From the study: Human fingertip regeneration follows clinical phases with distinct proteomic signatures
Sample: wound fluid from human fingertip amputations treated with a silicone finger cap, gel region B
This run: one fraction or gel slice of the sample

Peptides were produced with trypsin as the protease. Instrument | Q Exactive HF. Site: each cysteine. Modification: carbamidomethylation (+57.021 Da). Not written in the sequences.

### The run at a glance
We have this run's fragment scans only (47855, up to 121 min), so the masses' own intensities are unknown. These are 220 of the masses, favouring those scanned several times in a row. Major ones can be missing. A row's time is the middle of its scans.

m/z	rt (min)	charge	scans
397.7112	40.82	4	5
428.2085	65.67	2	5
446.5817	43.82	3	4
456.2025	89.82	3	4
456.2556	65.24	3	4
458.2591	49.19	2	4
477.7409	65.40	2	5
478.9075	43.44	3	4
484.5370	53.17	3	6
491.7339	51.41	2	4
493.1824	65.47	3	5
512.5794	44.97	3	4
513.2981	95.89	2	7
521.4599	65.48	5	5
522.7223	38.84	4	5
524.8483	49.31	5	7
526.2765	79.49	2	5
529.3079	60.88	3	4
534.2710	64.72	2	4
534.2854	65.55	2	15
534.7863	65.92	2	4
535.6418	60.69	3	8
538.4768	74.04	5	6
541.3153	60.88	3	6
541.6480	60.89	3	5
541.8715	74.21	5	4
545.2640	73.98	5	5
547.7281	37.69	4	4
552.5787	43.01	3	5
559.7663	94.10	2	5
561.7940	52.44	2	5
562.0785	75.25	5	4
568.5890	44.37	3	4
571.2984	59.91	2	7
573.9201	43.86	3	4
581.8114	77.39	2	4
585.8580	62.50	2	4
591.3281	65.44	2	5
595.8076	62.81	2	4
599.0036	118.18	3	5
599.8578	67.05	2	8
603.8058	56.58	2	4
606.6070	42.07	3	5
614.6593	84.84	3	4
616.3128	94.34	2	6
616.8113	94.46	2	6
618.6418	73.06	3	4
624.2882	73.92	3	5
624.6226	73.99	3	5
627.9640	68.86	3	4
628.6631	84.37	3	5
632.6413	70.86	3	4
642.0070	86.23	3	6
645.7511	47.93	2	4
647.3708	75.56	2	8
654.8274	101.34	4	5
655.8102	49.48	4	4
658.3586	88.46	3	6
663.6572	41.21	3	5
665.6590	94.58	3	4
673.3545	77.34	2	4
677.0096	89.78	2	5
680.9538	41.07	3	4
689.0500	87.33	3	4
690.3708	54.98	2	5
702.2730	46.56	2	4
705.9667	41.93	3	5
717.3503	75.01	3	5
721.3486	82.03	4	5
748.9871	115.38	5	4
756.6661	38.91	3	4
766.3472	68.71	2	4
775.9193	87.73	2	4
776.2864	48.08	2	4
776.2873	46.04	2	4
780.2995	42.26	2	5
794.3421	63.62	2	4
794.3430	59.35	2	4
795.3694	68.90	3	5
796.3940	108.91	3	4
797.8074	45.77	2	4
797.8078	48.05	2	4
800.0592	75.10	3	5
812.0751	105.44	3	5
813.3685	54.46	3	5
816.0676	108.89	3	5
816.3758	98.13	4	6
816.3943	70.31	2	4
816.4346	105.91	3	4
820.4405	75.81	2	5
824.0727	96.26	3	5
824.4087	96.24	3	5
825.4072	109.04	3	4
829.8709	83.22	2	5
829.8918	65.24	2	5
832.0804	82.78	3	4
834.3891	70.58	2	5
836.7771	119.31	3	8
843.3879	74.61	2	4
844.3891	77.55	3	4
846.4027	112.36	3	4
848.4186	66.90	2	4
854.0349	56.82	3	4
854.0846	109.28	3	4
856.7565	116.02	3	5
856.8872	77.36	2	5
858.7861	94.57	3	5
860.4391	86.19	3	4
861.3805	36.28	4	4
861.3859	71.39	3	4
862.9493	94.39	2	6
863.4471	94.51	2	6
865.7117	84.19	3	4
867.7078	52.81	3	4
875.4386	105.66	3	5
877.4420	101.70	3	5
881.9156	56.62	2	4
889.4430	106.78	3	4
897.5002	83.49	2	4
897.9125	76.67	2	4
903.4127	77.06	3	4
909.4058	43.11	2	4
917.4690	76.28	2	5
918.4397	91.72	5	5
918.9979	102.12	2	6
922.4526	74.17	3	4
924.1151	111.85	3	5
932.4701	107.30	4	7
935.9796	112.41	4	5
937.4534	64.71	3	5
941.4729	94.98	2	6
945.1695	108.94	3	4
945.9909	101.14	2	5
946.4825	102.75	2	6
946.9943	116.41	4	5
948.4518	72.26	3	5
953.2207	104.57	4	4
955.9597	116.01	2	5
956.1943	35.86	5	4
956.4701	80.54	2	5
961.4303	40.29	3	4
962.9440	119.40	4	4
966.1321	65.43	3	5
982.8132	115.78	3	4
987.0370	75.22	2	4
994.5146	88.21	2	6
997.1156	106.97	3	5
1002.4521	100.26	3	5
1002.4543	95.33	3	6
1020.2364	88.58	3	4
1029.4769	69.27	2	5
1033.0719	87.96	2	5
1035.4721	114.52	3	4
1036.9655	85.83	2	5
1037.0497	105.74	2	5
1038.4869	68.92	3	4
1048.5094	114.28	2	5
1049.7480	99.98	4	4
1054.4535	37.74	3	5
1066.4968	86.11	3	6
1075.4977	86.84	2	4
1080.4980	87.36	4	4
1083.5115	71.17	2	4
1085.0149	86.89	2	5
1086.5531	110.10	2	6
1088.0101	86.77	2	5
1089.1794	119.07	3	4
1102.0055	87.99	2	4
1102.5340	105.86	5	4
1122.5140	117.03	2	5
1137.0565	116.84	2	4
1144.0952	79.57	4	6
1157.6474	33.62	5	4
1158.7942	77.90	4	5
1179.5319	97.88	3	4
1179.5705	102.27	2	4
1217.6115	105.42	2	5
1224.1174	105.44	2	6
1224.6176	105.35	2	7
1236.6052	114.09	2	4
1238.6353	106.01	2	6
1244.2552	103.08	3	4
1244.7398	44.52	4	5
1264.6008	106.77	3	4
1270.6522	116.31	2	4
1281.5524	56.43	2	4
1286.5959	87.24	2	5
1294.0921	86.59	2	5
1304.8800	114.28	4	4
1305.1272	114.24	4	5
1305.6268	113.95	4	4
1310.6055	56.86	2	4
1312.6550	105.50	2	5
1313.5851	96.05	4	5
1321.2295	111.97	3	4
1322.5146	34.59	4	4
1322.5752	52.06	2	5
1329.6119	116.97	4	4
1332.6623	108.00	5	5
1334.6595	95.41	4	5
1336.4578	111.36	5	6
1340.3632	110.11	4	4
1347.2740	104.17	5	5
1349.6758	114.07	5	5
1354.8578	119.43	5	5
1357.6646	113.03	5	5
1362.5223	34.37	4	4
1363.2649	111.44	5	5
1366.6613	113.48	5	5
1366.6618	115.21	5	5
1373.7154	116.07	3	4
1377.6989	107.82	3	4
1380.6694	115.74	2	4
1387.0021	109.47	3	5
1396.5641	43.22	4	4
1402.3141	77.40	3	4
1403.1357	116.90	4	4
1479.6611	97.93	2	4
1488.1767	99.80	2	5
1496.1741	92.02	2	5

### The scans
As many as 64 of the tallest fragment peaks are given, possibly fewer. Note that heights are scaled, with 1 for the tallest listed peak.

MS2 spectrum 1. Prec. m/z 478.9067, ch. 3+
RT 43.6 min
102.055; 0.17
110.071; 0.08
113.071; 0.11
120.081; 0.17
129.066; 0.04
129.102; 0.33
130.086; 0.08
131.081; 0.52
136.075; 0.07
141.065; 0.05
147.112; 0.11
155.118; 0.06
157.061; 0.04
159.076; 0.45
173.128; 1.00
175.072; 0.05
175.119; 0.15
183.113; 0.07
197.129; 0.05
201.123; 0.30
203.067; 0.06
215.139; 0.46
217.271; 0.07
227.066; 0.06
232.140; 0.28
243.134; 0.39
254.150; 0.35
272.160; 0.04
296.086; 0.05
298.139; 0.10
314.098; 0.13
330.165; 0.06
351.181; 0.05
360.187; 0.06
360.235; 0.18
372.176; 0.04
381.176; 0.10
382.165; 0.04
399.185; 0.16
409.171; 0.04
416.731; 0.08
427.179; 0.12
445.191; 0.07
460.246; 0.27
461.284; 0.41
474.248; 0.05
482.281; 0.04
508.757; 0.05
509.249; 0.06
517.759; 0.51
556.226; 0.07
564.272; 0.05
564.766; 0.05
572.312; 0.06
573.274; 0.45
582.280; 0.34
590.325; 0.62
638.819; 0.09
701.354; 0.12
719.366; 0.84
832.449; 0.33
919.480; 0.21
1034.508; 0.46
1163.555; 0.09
Peak annotations:
y(1) +R 175.12
y(2) +G 232.14
y(3) +K 360.24
y(4) +T 461.28
y(5) +E 590.33
y(6) +E 719.37
y(6) 2+ 360.19
y(7) +L 832.45
y(7) 2+ 416.73
y(8) +S 919.48
y(8) 2+ 460.25
y(9) +N[+0.9840] 1034.51
y(9) 2+ 517.76
y(10) +E 1163.56
y(10) 2+ 582.28
y(11) 2+ +L 638.82
b(2) +AS 159.08
b(3) +L 272.16
y(5)-H2O 572.31
y(6)-H2O 701.35
y(6)-H2O 2+ 351.18
y(9)-H2O 2+ 508.76
y(9)-NH3 2+ 509.25
y(10)-H2O 2+ 573.27
b(2)-H2O 141.07
b(3)-H2O 254.15
a(2) 131.08
internal SL-CO 173.13
internal N[+0.9840]S-CO 175.07
internal SL-H2O 183.11
internal SL 201.12
internal N[+0.9840]S 203.07
internal LE-CO 215.14
internal LE 243.13
internal SLE 330.17
internal LEE 372.18
internal SLEN[+0.9840] 445.19
imm E 102.06
Top hit: ASLEN[+0.9840]SLEETKGR, 0.99
Source protein: Keratin, type I cytoskeletal 14 (KRT14, P02533) (or a close relative)

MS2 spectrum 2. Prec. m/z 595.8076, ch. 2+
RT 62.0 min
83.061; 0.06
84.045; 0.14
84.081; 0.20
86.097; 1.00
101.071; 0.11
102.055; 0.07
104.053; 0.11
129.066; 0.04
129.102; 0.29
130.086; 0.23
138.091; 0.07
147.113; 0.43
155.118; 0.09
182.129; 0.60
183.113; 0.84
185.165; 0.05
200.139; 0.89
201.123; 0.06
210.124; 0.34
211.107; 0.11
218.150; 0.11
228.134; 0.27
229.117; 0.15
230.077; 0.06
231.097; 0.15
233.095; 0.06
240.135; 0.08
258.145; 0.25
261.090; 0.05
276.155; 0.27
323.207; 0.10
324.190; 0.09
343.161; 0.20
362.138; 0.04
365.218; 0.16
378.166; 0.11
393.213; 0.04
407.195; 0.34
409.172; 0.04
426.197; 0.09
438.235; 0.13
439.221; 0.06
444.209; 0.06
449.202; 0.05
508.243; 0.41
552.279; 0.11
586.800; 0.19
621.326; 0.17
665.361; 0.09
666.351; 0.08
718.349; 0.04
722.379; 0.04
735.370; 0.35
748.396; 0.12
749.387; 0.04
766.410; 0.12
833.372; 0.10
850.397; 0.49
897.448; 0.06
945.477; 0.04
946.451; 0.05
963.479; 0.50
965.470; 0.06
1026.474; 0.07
Peak annotations:
y(1) +K 147.11
y(2) +E 276.16
y(3) +M 407.20
y(4) +T 508.24
y(5) +L 621.33
y(6) +N 735.37
y(7) +D 850.40
y(8) +L 963.48
b(2) +QV 228.13
y(1)-H2O 129.10
y(1)-NH3 130.09
y(2)-H2O 258.15
y(6)-NH3 718.35
y(7)-NH3 833.37
y(8)-H2O 945.48
y(8)-NH3 946.45
b(2)-H2O 210.12
b(2)-NH3 211.11
b(3)-H2O 323.21
b(3)-NH3 324.19
b(4)-H2O 438.24
b(4)-NH3 439.22
b(5)-H2O 552.28
b(6)-H2O 665.36
b(6)-NH3 666.35
b(7)-H2O 766.41
b(8)-H2O 897.45
a(1) 101.07
a(2) 200.14
precursor-H2O 2+ 586.80
internal LD-CO 201.12
internal LD 229.12
internal DN 230.08
internal TM 233.10
internal ME 261.09
internal LDN 343.16
internal TME 362.14
internal DNLT 444.21
imm E-H2O 84.05
imm K-NH3 84.08
imm L/I 86.10
imm E 102.06
imm M 104.05
Top hit: QVLDNLTMEK, 0.99
Source protein: Keratin, type I cytoskeletal 9 (KRT9, P35527) (or a close relative)

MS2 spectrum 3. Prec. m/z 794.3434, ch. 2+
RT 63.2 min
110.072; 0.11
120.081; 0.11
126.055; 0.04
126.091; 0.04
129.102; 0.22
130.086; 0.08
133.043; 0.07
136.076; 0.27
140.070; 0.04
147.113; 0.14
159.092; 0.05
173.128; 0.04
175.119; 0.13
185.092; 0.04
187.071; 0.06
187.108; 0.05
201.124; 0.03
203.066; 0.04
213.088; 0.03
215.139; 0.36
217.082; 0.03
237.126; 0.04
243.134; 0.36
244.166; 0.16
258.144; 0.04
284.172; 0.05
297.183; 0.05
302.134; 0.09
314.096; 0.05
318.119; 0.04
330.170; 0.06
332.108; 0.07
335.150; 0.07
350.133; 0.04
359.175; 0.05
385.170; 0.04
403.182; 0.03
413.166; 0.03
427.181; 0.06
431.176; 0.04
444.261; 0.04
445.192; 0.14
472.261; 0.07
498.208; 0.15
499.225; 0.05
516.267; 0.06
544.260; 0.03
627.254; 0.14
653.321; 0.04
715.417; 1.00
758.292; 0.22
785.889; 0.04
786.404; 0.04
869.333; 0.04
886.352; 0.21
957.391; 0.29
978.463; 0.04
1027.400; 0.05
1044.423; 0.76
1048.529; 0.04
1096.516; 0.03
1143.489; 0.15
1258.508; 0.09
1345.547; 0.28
Peak annotations:
y(1) +R 175.12
y(2) +C 335.15
y(3) +Y 498.21
y(4) +E 627.25
y(5) +M 758.29
y(6) +Q 886.35
y(7) +A 957.39
y(8) +S 1044.42
y(9) +V 1143.49
y(10) +D 1258.51
y(11) +S 1345.55
b(2) +LE 243.13
b(4) +SD 445.19
b(5) +V 544.26
y(2)-NH3 318.12
y(6)-NH3 869.33
y(8)-NH3 1027.40
b(4)-H2O 427.18
a(2) 215.14
a(5) 516.27
internal VS 187.11
internal SD 203.07
internal ES 217.08
internal VSA 258.14
internal SDV 302.13
internal ESD-H2O 314.10
internal ESD 332.11
internal ESDV 431.18
imm C(cam) 133.04
imm Y 136.08
Top hit: LESDVSAQMEYCR, 0.99
Source protein: Fibrinogen beta chain (FGB, P02675)

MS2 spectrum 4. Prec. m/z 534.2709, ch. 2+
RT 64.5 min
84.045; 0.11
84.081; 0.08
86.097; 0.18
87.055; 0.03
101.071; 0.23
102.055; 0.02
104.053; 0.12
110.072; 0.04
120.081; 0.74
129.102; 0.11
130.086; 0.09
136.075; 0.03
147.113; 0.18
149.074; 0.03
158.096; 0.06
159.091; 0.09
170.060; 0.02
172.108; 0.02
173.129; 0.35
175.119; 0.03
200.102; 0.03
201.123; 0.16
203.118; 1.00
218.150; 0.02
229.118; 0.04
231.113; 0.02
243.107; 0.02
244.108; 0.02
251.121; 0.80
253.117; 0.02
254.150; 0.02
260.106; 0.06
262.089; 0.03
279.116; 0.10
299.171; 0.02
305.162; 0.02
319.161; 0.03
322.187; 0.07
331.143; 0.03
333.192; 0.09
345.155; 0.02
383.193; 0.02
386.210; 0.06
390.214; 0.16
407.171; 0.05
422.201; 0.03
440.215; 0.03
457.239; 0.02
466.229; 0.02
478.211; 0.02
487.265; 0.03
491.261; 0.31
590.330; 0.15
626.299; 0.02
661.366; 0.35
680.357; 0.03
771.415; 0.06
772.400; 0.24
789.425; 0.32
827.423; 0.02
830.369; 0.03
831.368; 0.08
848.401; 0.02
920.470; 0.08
Peak annotations:
y(1) +K 147.11
y(2) +W 333.19
y(3) +G 390.21
y(4) +T 491.26
y(5) +V 590.33
y(6) +A 661.37
y(7) +Q 789.43
y(8) +M 920.47
b(2) +FM 279.12
b(3) +Q 407.17
b(4) +A 478.21
y(1)-H2O 129.10
y(1)-NH3 130.09
y(7)-H2O 771.42
y(7)-NH3 772.40
y(7)-H2O 2+ 386.21
a(2) 251.12
internal QA-CO 172.11
internal VT-CO 173.13
internal QA 200.10
internal VT 201.12
internal GW 244.11
internal MQ 260.11
internal QAV 299.17
internal MQA 331.14
internal TGW 345.16
imm Q-NH3 84.05
imm K-NH3 84.08
imm Q 101.07
imm M 104.05
imm F 120.08
imm W 159.09
Top hit: FMQAVTGWK, 0.99
Source protein: Angiotensinogen (AGT, P01019)

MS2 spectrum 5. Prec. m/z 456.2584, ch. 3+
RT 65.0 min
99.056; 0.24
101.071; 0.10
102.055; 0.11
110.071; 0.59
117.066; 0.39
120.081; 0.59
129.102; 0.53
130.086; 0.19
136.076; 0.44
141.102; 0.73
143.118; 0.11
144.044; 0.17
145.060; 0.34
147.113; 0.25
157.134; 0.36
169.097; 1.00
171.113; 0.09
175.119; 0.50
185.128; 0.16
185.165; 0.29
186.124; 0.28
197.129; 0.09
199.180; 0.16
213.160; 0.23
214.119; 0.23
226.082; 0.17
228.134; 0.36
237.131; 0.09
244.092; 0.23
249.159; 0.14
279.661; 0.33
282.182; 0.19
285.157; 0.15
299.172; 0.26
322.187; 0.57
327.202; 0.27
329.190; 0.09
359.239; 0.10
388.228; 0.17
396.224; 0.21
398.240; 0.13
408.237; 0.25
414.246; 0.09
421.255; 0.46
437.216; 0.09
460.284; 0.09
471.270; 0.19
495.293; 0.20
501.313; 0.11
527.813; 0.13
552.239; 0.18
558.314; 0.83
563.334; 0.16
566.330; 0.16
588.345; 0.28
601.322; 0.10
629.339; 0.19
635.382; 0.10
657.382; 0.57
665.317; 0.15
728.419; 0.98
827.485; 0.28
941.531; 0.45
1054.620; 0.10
Peak annotations:
y(1) +R 175.12
y(2) +F 322.19
y(3) +V 421.26
y(4) +H 558.31
y(4) 2+ 279.66
y(5) +V 657.38
y(6) +A 728.42
y(7) +V 827.49
y(7) 2+ 414.25
y(8) +N 941.53
y(8) 2+ 471.27
y(9) +I 1054.62
y(9) 2+ 527.81
y(10) 2+ +A 563.33
y(11) 3+ +P 408.24
b(2) +GS 145.06
a(2) 117.07
a(3) 214.12
internal PA-CO 141.10
internal VA-CO 143.12
internal AI-CO 157.13
internal PA 169.10
internal VA 171.11
internal AI 185.13
internal IN 228.13
internal PAI 282.18
internal NVA 285.16
internal AIN 299.17
internal INV 327.20
internal PAIN 396.22
internal AINV 398.24
internal PAINV 495.29
internal PAINVA 566.33
imm H 110.07
imm F 120.08
Top hit: GSPAINVAVHVFR, 0.99
Source protein: Transthyretin (TTR, P02766)

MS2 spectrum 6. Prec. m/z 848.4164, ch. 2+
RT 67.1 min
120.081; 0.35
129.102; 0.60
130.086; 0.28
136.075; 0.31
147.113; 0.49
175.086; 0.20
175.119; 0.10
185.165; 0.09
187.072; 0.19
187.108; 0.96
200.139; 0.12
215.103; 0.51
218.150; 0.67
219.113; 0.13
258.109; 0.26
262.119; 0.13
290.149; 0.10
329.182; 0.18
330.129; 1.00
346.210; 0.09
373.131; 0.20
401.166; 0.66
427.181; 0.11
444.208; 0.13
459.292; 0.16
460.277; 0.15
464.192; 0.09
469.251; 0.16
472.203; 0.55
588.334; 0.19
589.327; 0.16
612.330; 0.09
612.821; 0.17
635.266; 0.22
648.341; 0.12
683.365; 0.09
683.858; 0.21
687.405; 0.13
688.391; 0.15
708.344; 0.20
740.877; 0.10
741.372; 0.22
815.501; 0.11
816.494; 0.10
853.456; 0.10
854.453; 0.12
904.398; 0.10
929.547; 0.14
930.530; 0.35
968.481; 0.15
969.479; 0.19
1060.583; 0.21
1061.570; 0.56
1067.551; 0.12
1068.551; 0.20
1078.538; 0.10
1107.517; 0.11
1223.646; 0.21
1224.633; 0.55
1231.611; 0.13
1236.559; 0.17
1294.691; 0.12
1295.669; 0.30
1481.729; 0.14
Peak annotations:
y(1) +K 147.11
y(2) +A 218.15
y(4) +LE 460.28
y(5) +E 589.33
y(6) +V 688.39
y(7) +K 816.49
y(8) +N 930.53
y(9) +M 1061.57
y(10) +Y 1224.63
y(10) 2+ 612.82
y(11) +A 1295.67
y(11) 2+ 648.34
y(12) 2+ +A 683.86
y(13) +D 1481.73
y(13) 2+ 741.37
b(2) +DV 215.10
b(3) +D 330.13
b(4) +A 401.17
b(5) +A 472.20
b(6) +Y 635.27
b(10) 1107.52
b(11) +E 1236.56
y(1)-H2O 129.10
y(1)-NH3 130.09
y(2)-H2O 200.14
y(3)-H2O 329.18
a(2) 187.11
a(5) 444.21
internal DA 187.07
internal DAA 258.11
imm Y 136.08
Top hit: DVDAAYMNKVELEAK, 0.99
Source protein: Keratin, type II cytoskeletal 5 (KRT5, P13647) (or a close relative)

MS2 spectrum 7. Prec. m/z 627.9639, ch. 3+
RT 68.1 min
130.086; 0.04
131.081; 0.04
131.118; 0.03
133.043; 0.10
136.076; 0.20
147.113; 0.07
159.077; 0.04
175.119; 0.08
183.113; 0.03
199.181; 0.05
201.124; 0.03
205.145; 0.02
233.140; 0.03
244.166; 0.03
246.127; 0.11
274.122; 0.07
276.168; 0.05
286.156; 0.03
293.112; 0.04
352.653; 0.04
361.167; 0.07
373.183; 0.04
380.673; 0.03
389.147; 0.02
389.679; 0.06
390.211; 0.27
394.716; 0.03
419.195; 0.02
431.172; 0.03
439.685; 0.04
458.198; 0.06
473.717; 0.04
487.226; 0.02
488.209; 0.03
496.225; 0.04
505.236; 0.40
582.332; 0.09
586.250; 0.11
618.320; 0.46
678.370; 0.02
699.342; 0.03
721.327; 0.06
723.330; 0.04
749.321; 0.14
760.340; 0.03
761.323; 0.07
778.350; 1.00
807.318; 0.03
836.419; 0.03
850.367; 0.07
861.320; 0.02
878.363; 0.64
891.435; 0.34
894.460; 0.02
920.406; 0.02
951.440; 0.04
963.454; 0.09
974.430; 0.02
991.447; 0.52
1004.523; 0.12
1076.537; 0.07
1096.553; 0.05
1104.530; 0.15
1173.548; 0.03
Peak annotations:
y(1) +R 175.12
y(2) +T 276.17
y(3) +N 390.21
y(4) +D 505.24
y(5) +L 618.32
y(6) +C 778.35
y(6) 2+ 389.68
y(7) +L 891.44
y(8) +L 1004.52
b(4) 458.20
b(6) +QY 749.32
b(7) +E 878.36
b(7) 2+ 439.69
b(8) +L 991.45
b(8) 2+ 496.23
b(9) +L 1104.53
y(3)-NH3 373.18
y(4)-H2O 487.23
y(4)-NH3 488.21
y(6)-H2O 760.34
y(6)-NH3 761.32
y(6)-H2O 2+ 380.67
b(7)-NH3 2+ 431.17
a(2) 159.08
a(6) 721.33
a(7) 850.37
a(8) 963.45
a(9) 1076.54
internal LC-CO 246.13
internal LC 274.12
internal YE 293.11
internal CLD 389.15
imm C(cam) 133.04
imm Y 136.08
Top hit: ADRDQYELLCLDNTR, 0.99
Source protein: Serotransferrin (TF, P02787)

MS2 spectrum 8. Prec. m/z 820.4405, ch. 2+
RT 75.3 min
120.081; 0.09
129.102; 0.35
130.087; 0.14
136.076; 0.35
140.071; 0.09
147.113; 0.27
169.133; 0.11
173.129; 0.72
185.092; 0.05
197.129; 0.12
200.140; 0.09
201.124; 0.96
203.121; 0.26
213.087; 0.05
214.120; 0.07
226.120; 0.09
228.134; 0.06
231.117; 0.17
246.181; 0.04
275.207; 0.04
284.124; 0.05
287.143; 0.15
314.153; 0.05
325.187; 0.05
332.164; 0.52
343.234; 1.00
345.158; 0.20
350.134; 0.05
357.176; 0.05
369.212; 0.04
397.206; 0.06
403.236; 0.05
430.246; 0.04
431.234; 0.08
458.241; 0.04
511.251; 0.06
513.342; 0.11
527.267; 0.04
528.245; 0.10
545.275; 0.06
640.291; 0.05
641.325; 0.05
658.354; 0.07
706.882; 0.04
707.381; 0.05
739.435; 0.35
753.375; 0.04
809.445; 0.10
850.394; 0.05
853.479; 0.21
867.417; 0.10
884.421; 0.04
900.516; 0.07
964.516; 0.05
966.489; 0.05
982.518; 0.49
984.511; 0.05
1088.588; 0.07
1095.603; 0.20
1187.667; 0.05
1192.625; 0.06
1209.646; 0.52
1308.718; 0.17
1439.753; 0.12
Peak annotations:
y(1) +K 147.11
y(2) +V 246.18
y(3) +P 343.23
y(5) +GI 513.34
y(7) +PE 739.44
y(8) +N 853.48
y(9) +E 982.52
y(10) +I 1095.60
y(11) +N 1209.65
y(12) +V 1308.72
y(13) +M 1439.75
b(2) +TV 201.12
b(3) +M 332.16
b(4) +V 431.23
b(5) +N 545.28
b(6) +I 658.35
y(1)-H2O 129.10
y(1)-NH3 130.09
y(9)-H2O 964.52
y(11)-NH3 1192.63
b(3)-H2O 314.15
b(5)-H2O 527.27
b(5)-NH3 528.25
b(8)-NH3 884.42
a(2) 173.13
a(4) 403.24
internal PV-CO 169.13
internal PV 197.13
internal NI-CO 200.14
internal VM-CO 203.12
internal VN 214.12
internal NI 228.13
internal VM 231.12
internal PEG 284.12
internal MVN 345.16
internal NIE 357.18
internal PEGI 397.21
internal MVNI 458.24
Top hit: TVMVNIENPEGIPVK, 0.99
Source protein: Complement C3 (C3, P01024)

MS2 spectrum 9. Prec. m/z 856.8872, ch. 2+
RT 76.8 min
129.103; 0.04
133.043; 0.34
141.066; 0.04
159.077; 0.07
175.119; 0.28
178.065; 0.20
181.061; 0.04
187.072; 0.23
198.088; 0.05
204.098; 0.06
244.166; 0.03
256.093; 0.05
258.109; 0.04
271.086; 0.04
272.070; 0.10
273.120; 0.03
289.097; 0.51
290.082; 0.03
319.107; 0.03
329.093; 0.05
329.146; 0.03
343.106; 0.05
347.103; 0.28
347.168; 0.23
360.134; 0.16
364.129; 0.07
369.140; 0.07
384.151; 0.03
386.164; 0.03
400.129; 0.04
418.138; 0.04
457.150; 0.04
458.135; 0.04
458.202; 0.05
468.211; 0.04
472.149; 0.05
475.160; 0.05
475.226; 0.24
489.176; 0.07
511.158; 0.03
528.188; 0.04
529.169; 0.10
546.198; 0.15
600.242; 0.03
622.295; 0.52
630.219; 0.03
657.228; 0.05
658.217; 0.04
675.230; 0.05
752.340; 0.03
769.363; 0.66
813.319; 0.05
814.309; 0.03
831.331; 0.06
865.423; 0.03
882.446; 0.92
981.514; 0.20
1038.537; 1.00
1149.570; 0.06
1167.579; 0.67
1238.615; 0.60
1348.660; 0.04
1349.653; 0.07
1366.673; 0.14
Peak annotations:
y(1) +R 175.12
y(3) +GD 347.17
y(4) +Q 475.23
y(5) +F 622.30
y(6) +F 769.36
y(7) +L 882.45
y(8) +V 981.51
y(9) +G 1038.54
y(10) +E 1167.58
y(11) +A 1238.62
y(12) +Q 1366.67
b(2) +GE 187.07
b(3) +C 347.10
b(4) +Q 475.16
b(5) +A 546.20
b(8) +EGV 831.33
y(2)-NH3 273.12
y(4)-NH3 458.20
y(6)-NH3 752.34
y(7)-NH3 865.42
y(10)-H2O 1149.57
y(12)-H2O 1348.66
y(12)-NH3 1349.65
b(3)-H2O 329.09
b(4)-H2O 457.15
b(4)-NH3 458.14
b(5)-H2O 528.19
b(5)-NH3 529.17
b(6)-H2O 657.23
b(6)-NH3 658.22
b(8)-H2O 813.32
b(8)-NH3 814.31
a(2) 159.08
a(3) 319.11
internal AEG 258.11
internal EC-H2O 272.07
internal CQ 289.10
internal EC 290.08
internal QAE 329.15
internal CQA 360.13
internal ECQ-H2O 400.13
internal ECQ 418.14
internal ECQA 489.18
imm C(cam) 133.04
Top hit: GECQAEGVLFFQGDR, 0.99
Source protein: Hemopexin (HPX, P02790)

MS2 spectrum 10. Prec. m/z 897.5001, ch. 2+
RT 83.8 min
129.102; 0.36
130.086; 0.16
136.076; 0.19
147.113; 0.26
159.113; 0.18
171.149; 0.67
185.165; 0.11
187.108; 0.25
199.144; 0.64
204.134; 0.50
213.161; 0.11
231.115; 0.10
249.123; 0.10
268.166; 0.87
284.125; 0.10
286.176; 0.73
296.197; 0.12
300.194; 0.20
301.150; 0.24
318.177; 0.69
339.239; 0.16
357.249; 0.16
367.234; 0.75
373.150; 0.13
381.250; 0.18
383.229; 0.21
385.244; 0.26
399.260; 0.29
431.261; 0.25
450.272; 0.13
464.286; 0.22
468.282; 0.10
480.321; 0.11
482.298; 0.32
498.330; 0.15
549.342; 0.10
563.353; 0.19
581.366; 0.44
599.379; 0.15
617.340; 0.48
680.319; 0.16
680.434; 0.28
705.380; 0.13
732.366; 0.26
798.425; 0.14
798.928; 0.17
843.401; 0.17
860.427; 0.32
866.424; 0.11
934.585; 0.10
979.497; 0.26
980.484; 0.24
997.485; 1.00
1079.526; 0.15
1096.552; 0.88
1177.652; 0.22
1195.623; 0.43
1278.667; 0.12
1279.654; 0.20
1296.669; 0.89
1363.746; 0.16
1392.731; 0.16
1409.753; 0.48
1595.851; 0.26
Peak annotations:
y(1) +K 147.11
y(2) +G 204.13
y(3) +N 318.18
y(4) +L 431.26
y(5) +W 617.34
y(6) +D 732.37
y(7) +Q 860.43
y(8) +H 997.49
y(9) +V 1096.55
y(10) +V 1195.62
y(11) +T 1296.67
y(12) +L 1409.75
y(12) 2+ 705.38
y(14) +SV 1595.85
y(14) 2+ 798.43
b(2) +VV 199.14
b(3) +S 286.18
b(4) +V 385.24
b(5) +L 498.33
b(6) +T 599.38
b(11) 1177.65
b(12) +W 1363.75
y(1)-H2O 129.10
y(1)-NH3 130.09
y(2)-NH3 187.11
y(3)-NH3 301.15
y(7)-NH3 843.40
y(9)-NH3 1079.53
y(11)-H2O 1278.67
y(11)-NH3 1279.65
y(12)-NH3 1392.73
b(3)-H2O 268.17
b(4)-H2O 367.23
b(5)-H2O 480.32
b(6)-H2O 581.37
b(7)-H2O 680.43
a(2) 171.15
a(4) 357.25
internal VL-CO 185.17
internal VL 213.16
internal SVL 300.19
internal VSVL 399.26
y(14) 2+ iso1 798.93
Top hit: VVSVLTVVHQDWLNGK, 0.99
Source protein: Immunoglobulin heavy constant gamma 2 (IGHG2, P01859)

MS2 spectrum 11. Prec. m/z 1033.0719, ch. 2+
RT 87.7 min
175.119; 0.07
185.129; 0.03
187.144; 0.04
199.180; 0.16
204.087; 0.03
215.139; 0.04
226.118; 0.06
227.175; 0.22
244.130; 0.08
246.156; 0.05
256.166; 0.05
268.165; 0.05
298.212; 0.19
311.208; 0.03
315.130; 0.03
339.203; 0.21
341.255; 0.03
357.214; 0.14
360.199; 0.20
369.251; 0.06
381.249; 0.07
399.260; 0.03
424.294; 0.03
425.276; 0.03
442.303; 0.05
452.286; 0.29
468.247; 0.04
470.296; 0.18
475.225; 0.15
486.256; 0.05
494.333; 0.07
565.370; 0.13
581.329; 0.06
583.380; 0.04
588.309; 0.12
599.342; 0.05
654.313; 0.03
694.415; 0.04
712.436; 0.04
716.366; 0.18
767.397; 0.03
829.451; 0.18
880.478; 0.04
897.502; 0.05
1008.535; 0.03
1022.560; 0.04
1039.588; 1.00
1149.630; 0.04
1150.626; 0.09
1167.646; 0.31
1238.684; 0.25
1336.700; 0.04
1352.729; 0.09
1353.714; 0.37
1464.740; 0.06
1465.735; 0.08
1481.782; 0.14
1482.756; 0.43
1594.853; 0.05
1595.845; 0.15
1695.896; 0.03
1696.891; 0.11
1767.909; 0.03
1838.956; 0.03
Peak annotations:
y(1) +R 175.12
y(2) +A 246.16
y(3) +N 360.20
y(4) +D 475.23
y(5) +I 588.31
y(6) +Q 716.37
y(7) +L 829.45
y(9) +PI 1039.59
y(10) +Q 1167.65
y(11) +A 1238.68
y(12) +N[+0.9840] 1353.71
y(13) +E 1482.76
y(14) +I 1595.85
y(15) +T 1696.89
y(16) +A 1767.91
y(17) +A 1838.96
b(2) +II 227.18
b(3) +A 298.21
b(4) +A 369.25
b(5) +T 470.30
b(6) +I 583.38
y(9)-NH3 1022.56
y(10)-H2O 1149.63
y(10)-NH3 1150.63
y(13)-H2O 1464.74
y(13)-NH3 1465.74
b(5)-H2O 452.29
b(6)-H2O 565.37
b(7)-H2O 694.42
b(9)-H2O 880.48
b(10)-H2O 1008.54
a(2) 199.18
a(4) 341.26
a(5) 442.30
internal IA 185.13
internal TI-CO 187.14
internal TI 215.14
internal QP 226.12
internal AAT 244.13
internal IAA 256.17
internal N[+0.9840]AQ 315.13
internal QPI 339.20
internal IAAT 357.21
Top hit: IIAATIEN[+0.9840]AQPILQIDNAR, 0.99
Source protein: Keratin, type I cytoskeletal 16 (KRT16, P08779) (or a close relative)

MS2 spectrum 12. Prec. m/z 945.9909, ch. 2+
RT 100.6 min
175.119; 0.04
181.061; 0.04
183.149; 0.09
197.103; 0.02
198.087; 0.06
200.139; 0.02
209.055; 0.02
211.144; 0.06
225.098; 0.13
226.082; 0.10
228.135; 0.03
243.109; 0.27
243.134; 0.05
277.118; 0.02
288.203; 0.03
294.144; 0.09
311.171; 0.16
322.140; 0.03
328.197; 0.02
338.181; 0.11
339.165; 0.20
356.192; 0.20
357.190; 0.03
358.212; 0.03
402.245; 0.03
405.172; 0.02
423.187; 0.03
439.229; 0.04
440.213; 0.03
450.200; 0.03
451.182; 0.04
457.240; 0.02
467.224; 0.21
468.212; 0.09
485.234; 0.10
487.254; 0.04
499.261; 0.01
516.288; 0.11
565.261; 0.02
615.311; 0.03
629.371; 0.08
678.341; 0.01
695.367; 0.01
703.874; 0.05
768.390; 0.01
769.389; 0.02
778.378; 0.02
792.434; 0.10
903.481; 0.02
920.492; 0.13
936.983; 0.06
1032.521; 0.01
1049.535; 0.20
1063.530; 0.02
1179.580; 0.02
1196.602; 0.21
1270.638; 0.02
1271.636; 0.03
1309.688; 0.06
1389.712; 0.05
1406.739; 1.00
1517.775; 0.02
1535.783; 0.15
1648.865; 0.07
Peak annotations:
y(1) +R 175.12
y(2) +L 288.20
y(3) +N 402.25
y(4) +N 516.29
y(5) +I 629.37
y(6) +Y 792.43
y(7) +Q 920.49
y(8) +E 1049.54
y(9) +F 1196.60
y(10) +L 1309.69
y(11) +P 1406.74
y(11) 2+ 703.87
y(12) +E 1535.78
y(12) 2+ 768.39
y(13) +L 1648.87
b(2) +QN 243.11
b(3) +L 356.19
b(4) +E 485.23
b(6) +PL 695.37
y(4)-NH3 499.26
y(9)-NH3 1179.58
y(11)-NH3 1389.71
y(12)-H2O 1517.78
b(2)-H2O 225.10
b(2)-NH3 226.08
b(3)-H2O 338.18
b(3)-NH3 339.17
b(4)-H2O 467.22
b(4)-NH3 468.21
b(5)-NH3 565.26
b(6)-NH3 678.34
a(3) 328.20
a(4) 457.24
precursor-H2O 2+ 936.98
internal PL-CO 183.15
internal NL-CO 200.14
internal PL 211.14
internal NL 228.14
internal LE 243.13
internal FE 277.12
internal PLF 358.21
internal EPLF 487.25
internal PLFEQ 615.31
internal PLFEQY 778.38
Top hit: QNLEPLFEQYINNLR, 0.99
Source protein: Keratin, type II cytoskeletal 6C (KRT6C, P48668) (or a close relative)

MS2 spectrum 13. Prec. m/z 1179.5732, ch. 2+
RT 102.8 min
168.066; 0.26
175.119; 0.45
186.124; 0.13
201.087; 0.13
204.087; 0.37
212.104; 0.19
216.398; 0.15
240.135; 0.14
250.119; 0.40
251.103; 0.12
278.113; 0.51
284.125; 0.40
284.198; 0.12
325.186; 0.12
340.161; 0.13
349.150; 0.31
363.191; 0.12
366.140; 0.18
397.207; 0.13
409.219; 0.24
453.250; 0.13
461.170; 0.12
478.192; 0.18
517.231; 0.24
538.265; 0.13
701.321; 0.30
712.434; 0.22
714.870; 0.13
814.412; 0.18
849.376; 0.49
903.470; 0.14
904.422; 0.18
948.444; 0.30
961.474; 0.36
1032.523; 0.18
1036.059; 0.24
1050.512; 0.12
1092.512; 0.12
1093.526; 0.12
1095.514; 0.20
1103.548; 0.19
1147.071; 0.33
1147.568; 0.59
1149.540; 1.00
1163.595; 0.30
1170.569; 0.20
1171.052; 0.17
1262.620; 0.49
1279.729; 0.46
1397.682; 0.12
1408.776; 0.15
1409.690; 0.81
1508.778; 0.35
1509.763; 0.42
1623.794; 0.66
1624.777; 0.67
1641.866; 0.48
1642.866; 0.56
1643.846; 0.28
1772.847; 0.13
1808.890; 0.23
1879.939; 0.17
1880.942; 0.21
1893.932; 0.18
Peak annotations:
y(1) +R 175.12
y(3) +YA 409.22
y(4) +E 538.27
y(5) +Y 701.32
y(6) +L 814.41
y(7) +F 961.47
y(15) 1880.94
b(2) +NY 278.11
b(3) +A 349.15
b(4) +E 478.19
b(12) 1397.68
b(18) 2+ 1092.51
y(17)-NH3 2+ 1032.52
b(4)-NH3 461.17
a(2) 250.12
precursor-H2O 2+ 1170.57
precursor-NH3 2+ 1171.05
Top hit: NYAEAK[+42.0470]DVFLGM[+15.9949]FLYEYAR, 0.80
Source protein: Albumin (ALB, P02768), if the peptide is right

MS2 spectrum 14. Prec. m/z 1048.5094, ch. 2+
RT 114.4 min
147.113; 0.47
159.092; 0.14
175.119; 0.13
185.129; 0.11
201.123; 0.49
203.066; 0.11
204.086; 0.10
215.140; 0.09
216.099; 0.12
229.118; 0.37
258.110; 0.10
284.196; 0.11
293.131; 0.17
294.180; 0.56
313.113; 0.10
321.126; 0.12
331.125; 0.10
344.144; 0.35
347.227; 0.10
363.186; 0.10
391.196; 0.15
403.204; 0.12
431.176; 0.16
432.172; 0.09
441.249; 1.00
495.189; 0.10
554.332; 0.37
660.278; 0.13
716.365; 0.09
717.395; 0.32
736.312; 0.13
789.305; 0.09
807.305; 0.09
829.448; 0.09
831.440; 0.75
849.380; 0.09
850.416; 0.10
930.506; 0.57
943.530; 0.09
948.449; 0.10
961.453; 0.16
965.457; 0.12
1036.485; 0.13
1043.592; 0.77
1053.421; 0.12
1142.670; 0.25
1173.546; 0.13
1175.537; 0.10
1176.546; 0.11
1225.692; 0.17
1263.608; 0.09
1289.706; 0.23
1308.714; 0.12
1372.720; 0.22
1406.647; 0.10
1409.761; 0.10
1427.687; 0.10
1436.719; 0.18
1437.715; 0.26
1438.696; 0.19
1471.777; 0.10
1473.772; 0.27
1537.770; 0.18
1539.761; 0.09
Peak annotations:
y(1) +K 147.11
y(2) +F 294.18
y(3) +F 441.25
y(4) +I 554.33
y(5) +Y 717.40
y(6) +N 831.44
y(7) +V 930.51
y(8) +L 1043.59
y(9) +V 1142.67
y(10) +M[+15.9949] 1289.71
y(11) +M[+15.9949] 1436.72
y(12) +T 1537.77
b(2) +DL 229.12
b(3) +D 344.14
b(4) +S 431.18
b(6) +QT 660.28
b(9) +M[+15.9949]M[+15.9949]V 1053.42
y(10)-CH4SO 1225.69
y(12)-CH4SO 1473.77
b(7)-H2O 789.31
a(2) 201.12
internal DS 203.07
internal SQ 216.10
internal DSQ-H2O 313.11
internal DSQ 331.13
internal NYI 391.20
internal DSQT 432.17
internal TM[+15.9949]M[+15.9949]V 495.19
y(11) iso1 1437.72
Top hit: DLDSQTM[+15.9949]M[+15.9949]VLVNYIFFK, 0.99
Source protein: Alpha-1-antichymotrypsin (SERPINA3, P01011)

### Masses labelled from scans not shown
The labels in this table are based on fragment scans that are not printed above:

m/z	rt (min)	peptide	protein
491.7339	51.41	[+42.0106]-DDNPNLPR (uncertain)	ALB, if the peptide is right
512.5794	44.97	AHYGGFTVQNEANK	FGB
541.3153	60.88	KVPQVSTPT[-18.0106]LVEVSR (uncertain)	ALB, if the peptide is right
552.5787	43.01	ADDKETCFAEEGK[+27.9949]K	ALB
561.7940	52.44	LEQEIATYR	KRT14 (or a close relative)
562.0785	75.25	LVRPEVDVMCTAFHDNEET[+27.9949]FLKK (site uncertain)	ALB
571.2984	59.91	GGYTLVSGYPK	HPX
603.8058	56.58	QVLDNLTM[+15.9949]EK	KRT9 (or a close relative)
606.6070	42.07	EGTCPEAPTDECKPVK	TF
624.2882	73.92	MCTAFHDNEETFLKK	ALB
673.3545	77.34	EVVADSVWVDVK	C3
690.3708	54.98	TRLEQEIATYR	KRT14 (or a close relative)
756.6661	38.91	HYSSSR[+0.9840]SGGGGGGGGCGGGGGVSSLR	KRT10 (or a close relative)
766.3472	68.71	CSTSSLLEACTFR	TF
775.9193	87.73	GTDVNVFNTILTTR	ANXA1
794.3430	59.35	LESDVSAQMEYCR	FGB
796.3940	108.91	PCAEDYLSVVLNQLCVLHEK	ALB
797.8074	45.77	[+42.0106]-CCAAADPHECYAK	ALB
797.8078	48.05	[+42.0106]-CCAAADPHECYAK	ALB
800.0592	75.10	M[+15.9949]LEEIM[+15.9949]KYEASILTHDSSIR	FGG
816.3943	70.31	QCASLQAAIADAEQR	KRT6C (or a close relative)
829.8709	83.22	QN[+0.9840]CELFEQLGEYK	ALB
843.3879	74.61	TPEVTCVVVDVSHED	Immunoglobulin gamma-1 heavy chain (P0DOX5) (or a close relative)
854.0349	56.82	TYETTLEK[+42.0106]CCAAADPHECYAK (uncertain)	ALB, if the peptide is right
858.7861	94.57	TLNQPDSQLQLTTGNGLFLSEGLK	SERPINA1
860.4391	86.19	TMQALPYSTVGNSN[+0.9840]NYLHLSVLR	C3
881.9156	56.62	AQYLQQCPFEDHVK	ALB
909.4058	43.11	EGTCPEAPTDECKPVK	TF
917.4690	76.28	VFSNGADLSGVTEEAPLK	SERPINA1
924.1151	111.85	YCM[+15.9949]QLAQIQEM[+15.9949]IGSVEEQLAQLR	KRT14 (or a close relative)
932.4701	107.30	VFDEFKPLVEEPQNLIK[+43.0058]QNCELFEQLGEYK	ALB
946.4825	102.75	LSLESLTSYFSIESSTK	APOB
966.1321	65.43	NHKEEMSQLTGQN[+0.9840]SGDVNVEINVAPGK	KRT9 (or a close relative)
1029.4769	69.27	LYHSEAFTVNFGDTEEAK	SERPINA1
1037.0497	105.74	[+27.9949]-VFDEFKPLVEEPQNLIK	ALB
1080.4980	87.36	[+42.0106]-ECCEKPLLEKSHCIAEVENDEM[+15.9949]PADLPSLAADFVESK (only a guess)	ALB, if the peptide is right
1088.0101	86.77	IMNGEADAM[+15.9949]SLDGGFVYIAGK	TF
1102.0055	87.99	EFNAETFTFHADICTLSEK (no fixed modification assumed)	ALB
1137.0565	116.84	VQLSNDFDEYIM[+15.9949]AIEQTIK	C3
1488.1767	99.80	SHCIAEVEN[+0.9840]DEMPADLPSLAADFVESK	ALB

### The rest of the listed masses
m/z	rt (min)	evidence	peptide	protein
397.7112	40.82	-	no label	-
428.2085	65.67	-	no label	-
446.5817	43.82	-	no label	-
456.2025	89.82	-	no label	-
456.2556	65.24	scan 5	GSPAINVAVHVFR	TTR
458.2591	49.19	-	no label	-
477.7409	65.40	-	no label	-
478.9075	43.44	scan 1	ASLEN[+0.9840]SLEETKGR	KRT14 (or a close relative)
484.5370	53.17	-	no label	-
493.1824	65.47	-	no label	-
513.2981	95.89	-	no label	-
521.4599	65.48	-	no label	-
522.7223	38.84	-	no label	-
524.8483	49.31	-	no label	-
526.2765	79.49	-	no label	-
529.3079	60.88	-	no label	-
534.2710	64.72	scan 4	FMQAVTGWK	AGT
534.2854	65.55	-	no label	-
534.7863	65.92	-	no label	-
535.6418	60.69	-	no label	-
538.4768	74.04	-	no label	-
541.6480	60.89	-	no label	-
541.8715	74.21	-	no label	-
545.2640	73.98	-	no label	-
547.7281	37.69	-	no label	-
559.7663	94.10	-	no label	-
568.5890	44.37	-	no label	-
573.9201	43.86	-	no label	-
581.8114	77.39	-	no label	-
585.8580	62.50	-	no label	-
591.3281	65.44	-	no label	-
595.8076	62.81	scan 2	QVLDNLTMEK	KRT9 (or a close relative)
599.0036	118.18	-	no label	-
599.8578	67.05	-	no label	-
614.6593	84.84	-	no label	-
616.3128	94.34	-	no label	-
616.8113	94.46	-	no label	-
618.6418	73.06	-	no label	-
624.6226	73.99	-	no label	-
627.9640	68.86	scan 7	ADRDQYELLCLDNTR	TF
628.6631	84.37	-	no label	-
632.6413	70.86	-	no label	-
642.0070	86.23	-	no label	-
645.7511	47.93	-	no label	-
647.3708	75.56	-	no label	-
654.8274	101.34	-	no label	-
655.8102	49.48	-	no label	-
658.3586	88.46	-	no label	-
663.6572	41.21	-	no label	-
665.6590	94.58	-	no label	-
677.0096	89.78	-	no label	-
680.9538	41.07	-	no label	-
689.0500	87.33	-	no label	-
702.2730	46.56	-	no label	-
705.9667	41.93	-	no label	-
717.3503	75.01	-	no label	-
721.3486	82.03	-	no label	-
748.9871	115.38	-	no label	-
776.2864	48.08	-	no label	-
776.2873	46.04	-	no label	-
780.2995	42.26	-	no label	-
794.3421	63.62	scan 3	LESDVSAQMEYCR	FGB
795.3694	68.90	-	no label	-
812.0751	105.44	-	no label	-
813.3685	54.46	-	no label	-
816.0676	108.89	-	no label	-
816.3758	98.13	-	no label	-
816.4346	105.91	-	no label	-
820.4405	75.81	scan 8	TVMVNIENPEGIPVK	C3
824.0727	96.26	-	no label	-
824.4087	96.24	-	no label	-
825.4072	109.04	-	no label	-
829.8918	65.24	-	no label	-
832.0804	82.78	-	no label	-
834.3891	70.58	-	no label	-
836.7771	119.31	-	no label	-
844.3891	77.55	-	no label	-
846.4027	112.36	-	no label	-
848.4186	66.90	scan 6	DVDAAYMNKVELEAK	KRT5 (or a close relative)
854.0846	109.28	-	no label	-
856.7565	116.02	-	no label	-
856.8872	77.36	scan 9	GECQAEGVLFFQGDR	HPX
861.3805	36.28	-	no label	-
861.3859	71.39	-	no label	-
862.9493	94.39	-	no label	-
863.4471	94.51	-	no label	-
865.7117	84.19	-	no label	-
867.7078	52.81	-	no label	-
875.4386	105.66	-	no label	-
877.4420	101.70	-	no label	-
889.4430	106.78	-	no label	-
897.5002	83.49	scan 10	VVSVLTVVHQDWLNGK	IGHG2
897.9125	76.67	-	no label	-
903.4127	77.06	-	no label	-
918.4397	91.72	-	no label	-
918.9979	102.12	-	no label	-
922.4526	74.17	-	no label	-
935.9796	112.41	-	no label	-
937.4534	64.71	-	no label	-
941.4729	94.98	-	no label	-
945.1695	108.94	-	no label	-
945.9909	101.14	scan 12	QNLEPLFEQYINNLR	KRT6C (or a close relative)
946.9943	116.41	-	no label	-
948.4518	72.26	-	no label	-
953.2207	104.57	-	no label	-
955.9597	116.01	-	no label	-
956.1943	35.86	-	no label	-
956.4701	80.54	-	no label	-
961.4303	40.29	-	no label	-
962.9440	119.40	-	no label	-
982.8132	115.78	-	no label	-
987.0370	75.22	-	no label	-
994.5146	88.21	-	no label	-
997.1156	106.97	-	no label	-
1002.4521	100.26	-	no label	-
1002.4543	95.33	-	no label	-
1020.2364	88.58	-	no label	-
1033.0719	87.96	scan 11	IIAATIEN[+0.9840]AQPILQIDNAR	KRT16 (or a close relative)
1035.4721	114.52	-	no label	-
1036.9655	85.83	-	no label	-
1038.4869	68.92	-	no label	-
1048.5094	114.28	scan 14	DLDSQTM[+15.9949]M[+15.9949]VLVNYIFFK	SERPINA3
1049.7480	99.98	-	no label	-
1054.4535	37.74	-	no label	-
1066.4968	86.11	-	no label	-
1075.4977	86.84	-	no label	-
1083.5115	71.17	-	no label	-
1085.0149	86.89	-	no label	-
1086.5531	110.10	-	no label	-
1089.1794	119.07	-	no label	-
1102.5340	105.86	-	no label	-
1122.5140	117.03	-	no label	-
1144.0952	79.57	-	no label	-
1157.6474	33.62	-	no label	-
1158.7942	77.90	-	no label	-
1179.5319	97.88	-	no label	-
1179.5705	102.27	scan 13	NYAEAK[+42.0470]DVFLGM[+15.9949]FLYEYAR (uncertain)	ALB, if the peptide is right
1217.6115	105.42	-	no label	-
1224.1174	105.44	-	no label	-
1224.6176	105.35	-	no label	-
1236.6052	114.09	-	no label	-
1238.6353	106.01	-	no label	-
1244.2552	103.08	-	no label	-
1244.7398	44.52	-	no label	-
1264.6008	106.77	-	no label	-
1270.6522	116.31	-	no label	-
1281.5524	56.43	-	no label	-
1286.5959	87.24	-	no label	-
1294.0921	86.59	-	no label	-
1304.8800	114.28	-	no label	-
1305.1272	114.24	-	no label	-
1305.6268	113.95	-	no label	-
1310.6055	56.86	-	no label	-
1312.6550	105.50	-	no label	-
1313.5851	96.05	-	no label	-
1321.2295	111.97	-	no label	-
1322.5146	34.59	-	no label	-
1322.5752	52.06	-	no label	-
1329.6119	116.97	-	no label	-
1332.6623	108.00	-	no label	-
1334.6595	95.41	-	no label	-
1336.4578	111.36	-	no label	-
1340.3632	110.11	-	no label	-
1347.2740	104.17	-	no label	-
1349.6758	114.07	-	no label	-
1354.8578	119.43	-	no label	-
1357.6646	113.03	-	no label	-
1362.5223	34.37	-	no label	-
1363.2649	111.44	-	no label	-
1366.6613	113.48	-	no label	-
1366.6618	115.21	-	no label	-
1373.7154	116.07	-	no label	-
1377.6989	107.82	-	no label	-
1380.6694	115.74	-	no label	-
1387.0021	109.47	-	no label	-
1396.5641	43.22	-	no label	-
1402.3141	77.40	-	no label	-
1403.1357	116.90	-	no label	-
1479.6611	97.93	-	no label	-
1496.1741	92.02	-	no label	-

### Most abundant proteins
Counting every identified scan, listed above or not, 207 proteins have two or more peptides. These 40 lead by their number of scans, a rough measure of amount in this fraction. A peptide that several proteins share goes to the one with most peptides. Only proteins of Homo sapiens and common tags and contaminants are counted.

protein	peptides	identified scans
Albumin (ALB, P02768)	231	4113
Serotransferrin (TF, P02787)	71	440
Keratin, type I cytoskeletal 14 (KRT14, P02533)	52	414
Keratin, type II cytoskeletal 6C (KRT6C, P48668)	61	394
Immunoglobulin gamma-1 heavy chain (P0DOX5)	37	323
Keratin, type I cytoskeletal 16 (KRT16, P08779)	39	311
Complement C3 (C3, P01024)	85	308
Alpha-1-antitrypsin (SERPINA1, P01009)	49	304
Keratin, type II cytoskeletal 1 (KRT1, P04264)	47	289
Keratin, type I cytoskeletal 9 (KRT9, P35527)	47	242
Hemopexin (HPX, P02790)	40	201
Immunoglobulin heavy constant gamma 2 (IGHG2, P01859)	18	174
Keratin, type I cytoskeletal 17 (KRT17, Q04695)	25	163
Keratin, type I cytoskeletal 10 (KRT10, P13645)	28	141
Apolipoprotein B-100 (APOB, P04114)	77	100
Keratin, type II cytoskeletal 5 (KRT5, P13647)	31	99
Haptoglobin (HP, P00738)	19	99
Vitamin D-binding protein (GC, P02774)	36	95
Fibrinogen beta chain (FGB, P02675)	28	94
Alpha-1-antichymotrypsin (SERPINA3, P01011)	29	84
Periostin (POSTN, Q15063)	31	80
Keratin, type II cytoskeletal 2 epidermal (KRT2, P35908)	33	79
Antithrombin-III (SERPINC1, P01008)	29	75
Alpha-1-acid glycoprotein 1 (ORM1, P02763)	13	73
Immunoglobulin heavy constant gamma 4 (IGHG4, P01861)	7	72
Fibrinogen gamma chain (FGG, P02679)	25	66
Immunoglobulin heavy constant alpha 1 (IGHA1, P01876)	15	66
Complement C4-B (C4B, P0C0L5)	42	64
Myeloperoxidase (MPO, P05164)	28	46
Alpha-2-macroglobulin (A2M, P01023)	32	45
Junction plakoglobin (JUP, P14923)	26	45
Keratin, type II cytoskeletal 6A (KRT6A, P02538)	8	42
Alpha-1B-glycoprotein (A1BG, P04217)	13	40
Lactotransferrin (LTF, P02788)	22	37
Plasma protease C1 inhibitor (SERPING1, P05155)	15	37
Immunoglobulin lambda constant 2 (IGLC2, P0DOY2) (or a close relative)	4	37
Beta-2-glycoprotein 1 (APOH, P02749)	13	36
Zinc-alpha-2-glycoprotein (AZGP1, P25311)	19	35
Plastin-2 (LCP1, P13796)	23	34
C4b-binding protein alpha chain (C4BPA, P04003)	16	34